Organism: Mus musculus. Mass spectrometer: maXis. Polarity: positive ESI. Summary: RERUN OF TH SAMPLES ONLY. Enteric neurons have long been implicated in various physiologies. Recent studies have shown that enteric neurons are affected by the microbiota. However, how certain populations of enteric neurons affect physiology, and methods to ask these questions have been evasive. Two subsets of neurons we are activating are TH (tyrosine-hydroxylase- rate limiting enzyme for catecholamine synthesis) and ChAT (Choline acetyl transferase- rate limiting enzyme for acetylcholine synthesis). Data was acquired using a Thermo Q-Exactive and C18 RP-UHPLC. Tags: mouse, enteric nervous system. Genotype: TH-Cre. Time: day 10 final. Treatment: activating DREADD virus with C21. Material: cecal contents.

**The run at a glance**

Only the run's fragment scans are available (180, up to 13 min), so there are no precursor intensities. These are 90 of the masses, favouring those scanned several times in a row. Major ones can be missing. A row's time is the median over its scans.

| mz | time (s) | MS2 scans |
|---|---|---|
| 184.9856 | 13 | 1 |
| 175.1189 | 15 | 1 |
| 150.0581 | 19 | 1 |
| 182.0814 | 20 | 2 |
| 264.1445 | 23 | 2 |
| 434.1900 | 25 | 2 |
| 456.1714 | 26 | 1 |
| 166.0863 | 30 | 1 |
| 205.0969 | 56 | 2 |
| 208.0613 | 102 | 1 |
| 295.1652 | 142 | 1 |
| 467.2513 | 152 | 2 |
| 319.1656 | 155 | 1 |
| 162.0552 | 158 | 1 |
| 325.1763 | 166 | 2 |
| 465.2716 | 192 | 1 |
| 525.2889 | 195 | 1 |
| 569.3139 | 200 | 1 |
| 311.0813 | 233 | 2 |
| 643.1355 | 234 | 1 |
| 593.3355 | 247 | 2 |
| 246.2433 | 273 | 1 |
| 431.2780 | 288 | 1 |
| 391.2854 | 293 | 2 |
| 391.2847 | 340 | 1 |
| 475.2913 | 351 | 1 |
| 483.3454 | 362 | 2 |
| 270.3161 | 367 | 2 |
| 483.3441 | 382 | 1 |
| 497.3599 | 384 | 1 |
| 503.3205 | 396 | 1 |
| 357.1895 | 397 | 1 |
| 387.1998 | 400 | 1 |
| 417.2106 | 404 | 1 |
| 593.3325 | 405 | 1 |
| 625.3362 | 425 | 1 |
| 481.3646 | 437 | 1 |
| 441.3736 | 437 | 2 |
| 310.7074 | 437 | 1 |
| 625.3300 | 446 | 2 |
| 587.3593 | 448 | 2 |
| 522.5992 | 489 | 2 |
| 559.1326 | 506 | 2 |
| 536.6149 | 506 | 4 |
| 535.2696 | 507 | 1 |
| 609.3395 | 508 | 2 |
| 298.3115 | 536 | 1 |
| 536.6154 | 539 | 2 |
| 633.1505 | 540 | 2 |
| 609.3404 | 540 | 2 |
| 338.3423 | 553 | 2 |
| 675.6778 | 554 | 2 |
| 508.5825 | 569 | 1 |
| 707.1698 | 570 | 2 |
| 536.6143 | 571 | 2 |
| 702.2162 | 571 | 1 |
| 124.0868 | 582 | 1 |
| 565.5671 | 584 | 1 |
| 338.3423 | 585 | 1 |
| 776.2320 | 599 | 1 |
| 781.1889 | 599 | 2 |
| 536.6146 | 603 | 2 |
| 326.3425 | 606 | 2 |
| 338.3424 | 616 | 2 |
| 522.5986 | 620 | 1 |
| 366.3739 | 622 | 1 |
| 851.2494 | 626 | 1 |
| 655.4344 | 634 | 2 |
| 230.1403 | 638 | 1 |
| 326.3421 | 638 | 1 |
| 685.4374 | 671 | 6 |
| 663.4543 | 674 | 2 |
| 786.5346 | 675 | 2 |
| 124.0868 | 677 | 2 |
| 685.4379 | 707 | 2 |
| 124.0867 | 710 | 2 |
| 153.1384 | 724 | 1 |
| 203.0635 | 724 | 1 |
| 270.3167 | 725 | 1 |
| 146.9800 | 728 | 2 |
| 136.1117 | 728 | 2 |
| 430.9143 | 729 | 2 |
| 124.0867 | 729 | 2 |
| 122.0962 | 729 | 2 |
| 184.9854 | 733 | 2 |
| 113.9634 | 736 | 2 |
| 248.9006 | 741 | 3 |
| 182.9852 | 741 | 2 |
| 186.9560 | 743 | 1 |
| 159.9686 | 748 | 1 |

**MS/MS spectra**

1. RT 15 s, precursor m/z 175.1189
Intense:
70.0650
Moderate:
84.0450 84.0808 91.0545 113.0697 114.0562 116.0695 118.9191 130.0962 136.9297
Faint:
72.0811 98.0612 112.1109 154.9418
Likely Arginine, NC(N)=NCCCC(N)C(=O)O (C6H14N4O2, [M+H]+). Confidence 0.71. Likely class: Carboxylic acids and derivatives.
Peak formulas, by exact mass: 70.0650: C4H8N+; 72.0811: C4H10N+; 84.0450: C4H6NO+ loss of C2H9N3O; 84.0808: C5H10N+ loss of CH5N3O2; 113.0697: C5H9N2O+ loss of CH6N2O; 116.0695: C5H10NO2+ (piece *CCCC(N)C(=O)O); 130.0962: C5H12N3O+ loss of CH3NO
Possible structures for C6H14N4O2 [M+H]+ (probability): Arginine, NC(N)=NCCCC(N)C(=O)O: 71%; none of these: 29%

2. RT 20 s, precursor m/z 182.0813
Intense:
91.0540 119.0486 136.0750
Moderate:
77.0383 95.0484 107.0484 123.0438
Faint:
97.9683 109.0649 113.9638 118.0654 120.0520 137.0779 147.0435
Level 2: Tyrosine | C9H11NO3 | [M+H]+ | NC(Cc1ccc(O)cc1)C(=O)O. Class: Carboxylic acids and derivatives.
Peak formulas, by exact mass: 77.0383: C6H5+ phenyl; 91.0540: C7H7+ benzyl/tropylium; 95.0484: C6H7O+ (piece *c1ccc(O)cc1); 107.0484: C7H7O+ hydroxybenzyl; 109.0649: C7H9O+ (piece *Cc1ccc(O)cc1); 118.0654: C8H8N+ loss of CH2O2 + H2O; 119.0486: C8H7O+ loss of CH5NO2; 123.0438: C7H7O2+ loss of C2H5NO; 136.0750: C8H10NO+ tyrosine immonium; 147.0435: C9H7O2+ loss of H2O + NH3

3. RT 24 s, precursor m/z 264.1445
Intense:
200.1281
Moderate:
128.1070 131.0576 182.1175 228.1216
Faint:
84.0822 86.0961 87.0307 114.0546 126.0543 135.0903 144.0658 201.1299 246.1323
Ion C11H22NO6+, likely [M+H]+ of C11H21NO6; structure open. Confidence 0.98. Likely class: Carboxylic acids and derivatives.
Peak formulas, by exact mass: 86.0961: C5H12N+; 114.0546: C5H8NO2+; 126.0543: C6H8NO2+; 128.1070: C7H14NO+; 144.0658: C6H10NO3+; 182.1175: C10H16NO2+; 200.1281: C10H18NO3+ loss of CH2O2 + H2O; 228.1216: C11H18NO4+ loss of 2 H2O; 246.1323: C11H20NO5+ loss of H2O
Possible structures for C11H21NO6 [M+H]+ (probability): CC(C)CC(NCC(=O)C(O)C(O)CO)C(=O)O: 19%; CC(C)CC(NCC1(O)OCC(O)C1O)C(=O)O (in silico): 16%; none of these: 65%

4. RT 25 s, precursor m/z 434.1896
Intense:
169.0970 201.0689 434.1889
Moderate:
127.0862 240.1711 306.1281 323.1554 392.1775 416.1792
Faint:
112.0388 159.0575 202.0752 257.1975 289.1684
Ion C17H32N5O4S2+, likely [M+H]+ of C17H31N5O4S2; structure open. Confidence 0.83.
Peak formulas, by exact mass: 112.0388: C5H6NO2+; 127.0862: C6H11N2O+; 159.0575: C6H11N2OS+; 169.0970: C8H13N2O2+; 240.1711: C12H22N3O2+; 257.1975: C12H25N4O2+; 289.1684: C12H25N4O2S+; 323.1554: C12H27N4O2S2+; 392.1775: C15H30N5O3S2+ loss of C2H2O; 416.1792: C17H30N5O3S2+ loss of H2O; 434.1889: precursor

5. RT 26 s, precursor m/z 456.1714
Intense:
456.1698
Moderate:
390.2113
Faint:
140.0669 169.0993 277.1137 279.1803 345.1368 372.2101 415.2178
Appears at about the same time as scan 4, and the two masses fit one molecule, C17H31N5O4S2, as [M+H]+ there and [M+Na]+ here. That would make the ion C17H31N5NaO4S2+.
Peak formulas, by exact mass: 390.2113: C17H29N5NaO4+ loss of H2S2; 456.1698: precursor

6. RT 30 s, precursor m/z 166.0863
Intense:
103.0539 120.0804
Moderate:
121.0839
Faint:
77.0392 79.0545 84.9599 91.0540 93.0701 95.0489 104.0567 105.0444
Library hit: Phenylalanine; C9H11NO2; [M+H]+; NC(Cc1ccccc1)C(=O)O. (Carboxylic acids and derivatives).
Peak formulas, by exact mass: 79.0545: C6H7+ (piece *c1ccccc1); 91.0540: C7H7+ benzyl/tropylium; 93.0701: C7H9+ (piece *Cc1ccccc1); 95.0489: C6H7O+ loss of C3H5NO; 103.0539: C8H7+ loss of CH5NO2; 120.0804: C8H10N+ phenylalanine immonium

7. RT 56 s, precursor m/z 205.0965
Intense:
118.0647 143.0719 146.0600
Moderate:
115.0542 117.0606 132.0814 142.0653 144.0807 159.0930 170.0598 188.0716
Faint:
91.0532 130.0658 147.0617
[M+H]+ of Tryptophan (C11H12N2O2); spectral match. NC(Cc1c[nH]c2ccccc12)C(=O)O. Belongs to Organoheterocyclic compounds > Indoles and derivatives.
Peak formulas, by exact mass: 91.0532: C7H7+; 115.0542: C9H7+ loss of C2H6N2O2; 118.0647: C8H8N+ (piece *c1c[nH]c2ccccc12); 130.0658: C9H8N+ indolylmethyl (quinolinium); 132.0814: C9H10N+ (piece *Cc1c[nH]c2ccccc12); 142.0653: C10H8N+ loss of CH5NO2; 143.0719: C10H9N+•; 144.0807: C10H10N+ loss of CH3NO2; 146.0600: C9H8NO+ loss of C2H5NO; 170.0598: C11H8NO+ loss of H2O + NH3

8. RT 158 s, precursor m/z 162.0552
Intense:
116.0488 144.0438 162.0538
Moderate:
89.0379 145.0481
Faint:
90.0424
Ion C9H8NO2+, likely [M+H]+ of C9H7NO2; structure open. Confidence 0.99. Likely class: Quinolines and derivatives.
Peak formulas, by exact mass: 89.0379: C7H5+ loss of C2H3NO2; 116.0488: C8H6N+ loss of CH2O2; 144.0438: C9H6NO+ loss of H2O; 162.0538: precursor

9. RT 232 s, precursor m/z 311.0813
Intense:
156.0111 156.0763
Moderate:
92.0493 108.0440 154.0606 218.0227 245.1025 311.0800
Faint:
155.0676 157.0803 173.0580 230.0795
Likely Sulfadimethoxine, COc1cc(NS(=O)(=O)c2ccc(N)cc2)nc(OC)n1 (C12H14N4O4S, [M+H]+). Confidence 0.79. Likely class: Benzene and substituted derivatives.
Peak formulas, by exact mass: 92.0493: C6H6N+ (piece *c1ccc(N)cc1); 108.0440: C6H6NO+; 154.0606: C6H8N3O2+ (piece *Nc1cc(OC)nc(OC)n1); 156.0111: C6H6NO2S+ (piece *S(=O)(=O)c1ccc(N)cc1); 156.0763: C6H10N3O2+ (piece *Nc1cc(OC)nc(OC)n1); 218.0227: C6H8N3O4S+ (piece *S(=O)(=O)Nc1cc(OC)nc(OC)n1); 245.1025: C12H13N4O2+ loss of H2O2S; 311.0800: precursor
Possible structures for C12H14N4O4S [M+H]+ (probability): Sulfadimethoxine, COc1cc(NS(=O)(=O)c2ccc(N)cc2)nc(OC)n1: 79%; sulphamoprine, COc1cc(OC)nc(NS(=O)(=O)c2ccc(N)cc2)n1: 9%; Sulfadoxine, COc1ncnc(NS(=O)(=O)c2ccc(N)cc2)c1OC: 5%; none of these: 7%

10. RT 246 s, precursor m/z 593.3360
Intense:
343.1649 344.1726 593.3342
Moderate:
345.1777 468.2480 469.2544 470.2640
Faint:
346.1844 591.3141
Ion C33H45N4O6+, likely [M+H]+ of C33H44N4O6; structure open. Confidence 0.88. Likely class: Tetrapyrroles and derivatives.
Peak formulas, by exact mass: 343.1649: C19H23N2O4+; 344.1726: C19H24N2O4+•; 468.2480: C26H34N3O5+; 469.2544: C28H37O6+; 470.2640: C26H36N3O5+; 593.3342: precursor
Possible structures for C33H44N4O6 [M+H]+ (probability): CCC1=C(C)C(=O)NC1CC1=NC(=Cc2[nH]c(CC3NC(=O)C(CC)C3C)c(C)c2CCC(=O)O)C(CCC(=O)O)=C1C (in silico): 12%; CCC=C(C)C(Cc1[nH]c(C=C2N=C(CC3NC(=O)C(C)=C3CC)C(C)=C2CCC(=O)O)c(CCC(=O)O)c1C)NC=O: 4%; none of these: 84%

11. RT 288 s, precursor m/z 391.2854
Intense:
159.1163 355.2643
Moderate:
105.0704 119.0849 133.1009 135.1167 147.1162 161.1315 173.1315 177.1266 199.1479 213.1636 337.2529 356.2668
Ion C24H39O4+, likely [M+H-H2O]+ of C24H40O5; structure open. Confidence 0.95. Likely class: Steroids and steroid derivatives.
Peak formulas, by exact mass: 105.0704: C8H9+; 119.0849: C9H11+; 133.1009: C10H13+; 135.1167: C10H15+; 147.1162: C11H15+; 159.1163: C12H15+; 161.1315: C12H17+; 173.1315: C13H17+; 177.1266: C12H17O+; 199.1479: C15H19+; 213.1636: C16H21+; 337.2529: C24H33O+ loss of 3 H2O; 355.2643: C24H35O2+ loss of 2 H2O
Possible structures (probability): 3alpha,12alpha-Dihydroxy-5beta-chol-8-en-24-oic Acid, CC(CCC(=O)O)C1CCC2C3=C(CC(O)C21C)C1(C)CCC(O)CC1CC3 as [M+H]+: 16%; cholic acid, CC(CCC(=O)O)C1CCC2C3C(O)CC4CC(O)CCC4(C)C3CC(O)C12C as [M+H-H2O]+: 10%; avicholic acid, CC(CCC(=O)O)C1C(O)CC2C3C(O)CC4CC(O)CCC4(C)C3CCC21C as [M+H-H2O]+: 3%; none of these: 71%

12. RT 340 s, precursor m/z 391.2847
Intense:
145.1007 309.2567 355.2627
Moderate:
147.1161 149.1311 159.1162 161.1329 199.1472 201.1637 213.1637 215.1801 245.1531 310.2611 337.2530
[M+H]+ of 12-Ketolithocholic acid (C24H38O4); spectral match. CC(CCC(=O)O)C1CCC2C3CCC4CC(O)CCC4(C)C3CC(=O)C12C. Class: Lipids and lipid-like molecules > Steroids and steroid derivatives.
Peak formulas, by exact mass: 145.1007: C11H13+; 147.1161: C11H15+; 149.1311: C11H17+; 159.1162: C12H15+; 161.1329: C12H17+; 199.1472: C15H19+; 201.1637: C15H21+; 213.1637: C16H21+; 215.1801: C16H23+; 245.1531: C16H21O2+; 309.2567: C23H33+; 337.2530: C24H33O+ loss of 3 H2O; 355.2627: C24H35O2+ loss of 2 H2O

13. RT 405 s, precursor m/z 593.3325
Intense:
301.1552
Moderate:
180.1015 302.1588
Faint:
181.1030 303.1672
Ion C33H45N4O6+, likely [M+H]+ of C33H44N4O6; structure open. Confidence 0.99. Likely class: Tetrapyrroles and derivatives.
Peak formulas, by exact mass: 180.1015: C10H14NO2+; 301.1552: C17H21N2O3+
Possible structures for C33H44N4O6 [M+H]+ (probability): Urobilinogen, CCC1=C(C)C(Cc2[nH]c(Cc3[nH]c(CC4NC(=O)C(C)=C4CC)c(C)c3CCC(=O)O)c(CCC(=O)O)c2C)NC1=O: 45%; none of these: 55%

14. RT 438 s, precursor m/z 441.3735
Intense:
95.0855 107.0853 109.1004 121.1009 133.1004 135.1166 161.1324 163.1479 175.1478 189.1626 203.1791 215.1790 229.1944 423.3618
C30H48O2, seen as [M+H]+. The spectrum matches Soyaspongenol C, CC1(C)C=CC2(C)CCC3(C)C(=CCC4C5(C)CCC(O)C(C)(CO)C5CCC43C)C2C1 (MSI level 2). (Prenol lipids).
Peak formulas, by exact mass: 95.0855: C7H11+; 107.0853: C8H11+; 109.1004: C8H13+; 121.1009: C9H13+; 133.1004: C10H13+; 135.1166: C10H15+; 161.1324: C12H17+; 163.1479: C12H19+; 175.1478: C13H19+; 189.1626: C14H21+; 203.1791: C15H23+; 215.1790: C16H23+; 229.1944: C17H25+; 423.3618: C30H47O+ loss of H2O

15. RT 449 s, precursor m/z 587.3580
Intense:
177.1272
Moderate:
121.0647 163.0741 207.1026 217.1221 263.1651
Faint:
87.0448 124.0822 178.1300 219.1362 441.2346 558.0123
Level 3: C34H50O8 | [M+H]+ | Cc1cc(CCC(=O)OCCOCCOCCOC(=O)CCc2cc(C)c(O)c(C(C)(C)C)c2)cc(C(C)(C)C)c1O or isomer.
Peak formulas, by exact mass: 87.0448: C4H7O2+; 121.0647: C8H9O+; 163.0741: C10H11O2+; 177.1272: C12H17O+; 219.1362: C14H19O2+; 263.1651: C16H23O3+

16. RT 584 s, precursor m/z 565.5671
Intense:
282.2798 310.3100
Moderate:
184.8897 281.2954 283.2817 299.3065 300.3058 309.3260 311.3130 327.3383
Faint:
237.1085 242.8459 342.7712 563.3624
Likely N-[2-(hexadecanoylamino)ethyl]octadecanamide, CCCCCCCCCCCCCCCCCC(=O)NCCNC(=O)CCCCCCCCCCCCCCC or a close isomer (C36H72N2O2, [M+H]+). Confidence 0.72.
Peak formulas, by exact mass: 281.2954: C18H37N2+; 282.2798: C18H36NO+; 299.3065: C18H39N2O+; 309.3260: C20H41N2+; 310.3100: C20H40NO+; 327.3383: C20H43N2O+

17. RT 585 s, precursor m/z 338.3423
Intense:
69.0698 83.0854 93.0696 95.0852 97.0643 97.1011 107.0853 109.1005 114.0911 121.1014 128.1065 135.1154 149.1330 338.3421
Ion C22H44NO+, likely [M+H]+ of C22H43NO; structure open. Confidence 0.96. Likely class: Fatty Acyls.
Peak formulas, by exact mass: 69.0698: C5H9+; 83.0854: C6H11+; 93.0696: C7H9+; 95.0852: C7H11+; 97.0643: C6H9O+; 97.1011: C7H13+; 107.0853: C8H11+; 109.1005: C8H13+; 114.0911: C6H12NO+; 121.1014: C9H13+; 128.1065: C7H14NO+; 149.1330: C11H17+; 338.3421: precursor

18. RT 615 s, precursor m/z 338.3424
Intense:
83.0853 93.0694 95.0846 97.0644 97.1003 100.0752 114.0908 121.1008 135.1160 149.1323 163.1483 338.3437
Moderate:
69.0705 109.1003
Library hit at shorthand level: FA 22:1 amide | C22H43NO | [M+H]+. Class: fatty acid amide.
Peak formulas, by exact mass: 69.0705: C5H9+; 83.0853: C6H11+; 93.0694: C7H9+; 95.0846: C7H11+; 97.0644: C6H9O+; 97.1003: C7H13+; 100.0752: C5H10NO+; 109.1003: C8H13+; 114.0908: C6H12NO+; 121.1008: C9H13+; 135.1160: C10H15+; 149.1323: C11H17+; 163.1483: C12H19+; 338.3437: precursor

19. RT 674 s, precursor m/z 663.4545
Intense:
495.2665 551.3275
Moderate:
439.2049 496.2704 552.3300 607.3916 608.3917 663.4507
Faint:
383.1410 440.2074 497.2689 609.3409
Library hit: Tris(2,4-di-tert-butylphenyl)phosphate; C42H63O4P; [M+H]+; C(C)(C)(C)c1ccc(OP(=O)(Oc2ccc(C(C)(C)C)cc2C(C)(C)C)Oc2ccc(C(C)(C)C)cc2C(C)(C)C)c(C(C)(C)C)c1. Compound class: Organic acids and derivatives / Organic phosphoric acids and derivatives.
Peak formulas, by exact mass: 383.1410: C22H24O4P+; 439.2049: C26H32O4P+; 495.2665: C30H40O4P+; 551.3275: C34H48O4P+; 607.3916: C38H56O4P+ loss of C4H8; 663.4507: precursor

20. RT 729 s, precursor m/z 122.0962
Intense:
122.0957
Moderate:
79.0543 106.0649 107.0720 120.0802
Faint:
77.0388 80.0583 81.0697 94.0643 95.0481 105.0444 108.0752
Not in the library, but it fragments like 3,5-Dimethylpyridine (Cc1cncc(C)c1) offset by +14.0157 = +CH2. Formula C8H11N, [M+H]+. Probably one more CH2 (methylated form or homolog); the site is not known. The link is tentative.
Peak formulas, by exact mass: 77.0388: C6H5+ loss of C2H7N; 79.0543: C6H7+ loss of C2H5N; 81.0697: C6H9+ loss of C2H3N; 94.0643: C6H8N+ loss of C2H4; 106.0649: C7H8N+ loss of CH4; 107.0720: C7H9N+•; 122.0957: precursor

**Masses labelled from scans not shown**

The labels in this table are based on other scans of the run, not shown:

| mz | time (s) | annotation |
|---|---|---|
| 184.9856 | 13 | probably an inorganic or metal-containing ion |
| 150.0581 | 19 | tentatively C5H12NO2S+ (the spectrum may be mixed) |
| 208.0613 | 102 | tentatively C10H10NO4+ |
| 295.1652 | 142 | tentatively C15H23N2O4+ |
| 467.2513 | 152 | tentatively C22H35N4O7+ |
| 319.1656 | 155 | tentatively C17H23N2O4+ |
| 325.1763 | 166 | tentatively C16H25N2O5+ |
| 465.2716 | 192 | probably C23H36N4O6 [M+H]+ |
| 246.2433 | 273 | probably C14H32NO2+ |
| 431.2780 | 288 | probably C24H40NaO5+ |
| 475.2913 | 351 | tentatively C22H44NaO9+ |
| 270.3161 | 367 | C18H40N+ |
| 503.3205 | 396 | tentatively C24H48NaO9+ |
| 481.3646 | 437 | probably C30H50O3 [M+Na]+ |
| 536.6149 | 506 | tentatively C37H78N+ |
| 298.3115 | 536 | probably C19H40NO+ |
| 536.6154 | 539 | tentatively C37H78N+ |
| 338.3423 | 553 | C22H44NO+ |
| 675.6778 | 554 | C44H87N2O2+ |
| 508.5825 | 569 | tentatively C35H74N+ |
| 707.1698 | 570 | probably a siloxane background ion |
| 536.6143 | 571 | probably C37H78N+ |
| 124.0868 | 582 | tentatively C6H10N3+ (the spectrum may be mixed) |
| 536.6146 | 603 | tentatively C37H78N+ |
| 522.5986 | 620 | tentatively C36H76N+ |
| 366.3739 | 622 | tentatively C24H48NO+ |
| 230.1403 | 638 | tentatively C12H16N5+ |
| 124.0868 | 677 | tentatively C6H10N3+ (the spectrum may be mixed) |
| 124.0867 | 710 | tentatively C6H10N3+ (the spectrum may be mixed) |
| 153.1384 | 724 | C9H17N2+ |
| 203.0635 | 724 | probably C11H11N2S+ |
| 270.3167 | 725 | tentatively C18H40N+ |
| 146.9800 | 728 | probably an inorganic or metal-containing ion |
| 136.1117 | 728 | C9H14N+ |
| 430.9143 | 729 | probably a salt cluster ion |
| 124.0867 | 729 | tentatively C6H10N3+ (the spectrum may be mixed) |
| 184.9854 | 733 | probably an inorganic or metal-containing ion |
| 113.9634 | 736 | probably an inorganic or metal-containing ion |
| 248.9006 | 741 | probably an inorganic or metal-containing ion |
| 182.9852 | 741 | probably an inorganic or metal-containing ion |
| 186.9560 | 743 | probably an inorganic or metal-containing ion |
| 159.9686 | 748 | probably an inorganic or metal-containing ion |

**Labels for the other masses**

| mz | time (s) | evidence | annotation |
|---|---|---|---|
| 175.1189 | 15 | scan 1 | likely Arginine, C6H14N4O2 [M+H]+ |
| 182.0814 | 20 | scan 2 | putatively Tyrosine, C9H11NO3 [M+H]+ |
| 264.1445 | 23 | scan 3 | probably C11H21NO6 [M+H]+ |
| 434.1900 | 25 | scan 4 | probably C17H31N5O4S2 [M+H]+ |
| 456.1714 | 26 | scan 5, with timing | probably [M+Na]+ of the molecule that gives 434.1900 (C17H31N5O4S2) |
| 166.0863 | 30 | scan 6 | putatively Phenylalanine, C9H11NO2 [M+H]+ |
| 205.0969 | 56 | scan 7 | putatively Tryptophan, C11H12N2O2 [M+H]+ |
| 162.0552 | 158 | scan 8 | probably C9H7NO2 [M+H]+ |
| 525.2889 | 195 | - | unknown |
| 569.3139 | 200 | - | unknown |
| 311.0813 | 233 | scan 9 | likely Sulfadimethoxine, C12H14N4O4S [M+H]+, often an added standard |
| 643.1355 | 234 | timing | probably [2M+Na]+ of the molecule that gives 311.0813 (likely Sulfadimethoxine), often an added standard |
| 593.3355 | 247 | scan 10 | probably C33H44N4O6 [M+H]+ |
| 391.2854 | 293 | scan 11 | probably C24H40O5 [M+H-H2O]+ |
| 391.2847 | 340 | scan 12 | putatively 12-Ketolithocholic acid, C24H38O4 [M+H]+ |
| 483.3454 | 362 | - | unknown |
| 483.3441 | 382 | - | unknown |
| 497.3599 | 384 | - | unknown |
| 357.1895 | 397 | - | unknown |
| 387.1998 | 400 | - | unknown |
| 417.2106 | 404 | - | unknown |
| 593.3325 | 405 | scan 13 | probably C33H44N4O6 [M+H]+ |
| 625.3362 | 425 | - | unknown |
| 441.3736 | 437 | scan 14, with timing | putatively Soyaspongenol C, C30H48O2 [M+H]+, though it may just be [M+H-H2O]+ of the molecule that gives 481.3646 (C30H50O3) |
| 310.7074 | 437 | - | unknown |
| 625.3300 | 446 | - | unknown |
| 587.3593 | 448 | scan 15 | tentatively Cc1cc(CCC(=O)OCCOCCOCCOC(=O)CCc2cc(C)c(O)c(C(C)(C)C)c2)cc(C(C)(C)C)c1O or an isomer, C34H50O8 [M+H]+, usually a lab contaminant |
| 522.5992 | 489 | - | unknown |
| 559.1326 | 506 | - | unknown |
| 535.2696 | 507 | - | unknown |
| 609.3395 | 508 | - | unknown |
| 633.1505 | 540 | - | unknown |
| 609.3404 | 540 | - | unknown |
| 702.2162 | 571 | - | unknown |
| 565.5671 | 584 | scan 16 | likely N-[2-(hexadecanoylamino)ethyl]octadecanamide or an isomer, C36H72N2O2 [M+H]+, usually a lab contaminant |
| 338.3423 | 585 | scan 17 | probably C22H43NO [M+H]+ |
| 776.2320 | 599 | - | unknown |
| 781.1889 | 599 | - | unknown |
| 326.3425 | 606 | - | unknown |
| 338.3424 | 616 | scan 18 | putatively FA 22:1 amide, C22H43NO [M+H]+, usually a lab contaminant |
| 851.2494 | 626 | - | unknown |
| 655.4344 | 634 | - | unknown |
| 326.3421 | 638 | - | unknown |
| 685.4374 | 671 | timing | probably [M+Na]+ of the molecule that gives 663.4543 (putatively Tris(2,4-di-tert-butylphenyl)phosphate), usually a lab contaminant |
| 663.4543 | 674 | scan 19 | putatively Tris(2,4-di-tert-butylphenyl)phosphate, C42H63O4P [M+H]+, usually a lab contaminant |
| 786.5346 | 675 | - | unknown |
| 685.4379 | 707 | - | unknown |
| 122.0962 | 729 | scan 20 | probably C8H11N [M+H]+ |

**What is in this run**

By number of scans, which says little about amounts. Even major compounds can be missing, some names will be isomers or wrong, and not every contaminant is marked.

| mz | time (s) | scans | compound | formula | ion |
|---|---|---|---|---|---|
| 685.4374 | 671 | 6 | putatively Tris(2,4-di-tert-butylphenyl)phosphate, usually a lab contaminant | C42H63O4P | probably [M+Na]+ |
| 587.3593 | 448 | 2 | tentatively Cc1cc(CCC(=O)OCCOCCOCCOC(=O)CCc2cc(C)c(O)c(C(C)(C)C)c2)cc(C(C)(C)C)c1O or an isomer, usually a lab contaminant | C34H50O8 | [M+H]+ |
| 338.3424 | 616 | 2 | putatively FA 22:1 amide, usually a lab contaminant | C22H43NO | [M+H]+ |
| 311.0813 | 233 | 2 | likely Sulfadimethoxine, often an added standard | C12H14N4O4S | [M+H]+ |
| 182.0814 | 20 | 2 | putatively Tyrosine | C9H11NO3 | [M+H]+ |
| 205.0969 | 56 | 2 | putatively Tryptophan | C11H12N2O2 | [M+H]+ |
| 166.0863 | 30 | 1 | putatively Phenylalanine | C9H11NO2 | [M+H]+ |
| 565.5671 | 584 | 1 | likely N-[2-(hexadecanoylamino)ethyl]octadecanamide or an isomer, usually a lab contaminant | C36H72N2O2 | [M+H]+ |
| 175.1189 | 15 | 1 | likely Arginine | C6H14N4O2 | [M+H]+ |
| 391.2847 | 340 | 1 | putatively 12-Ketolithocholic acid | C24H38O4 | [M+H]+ |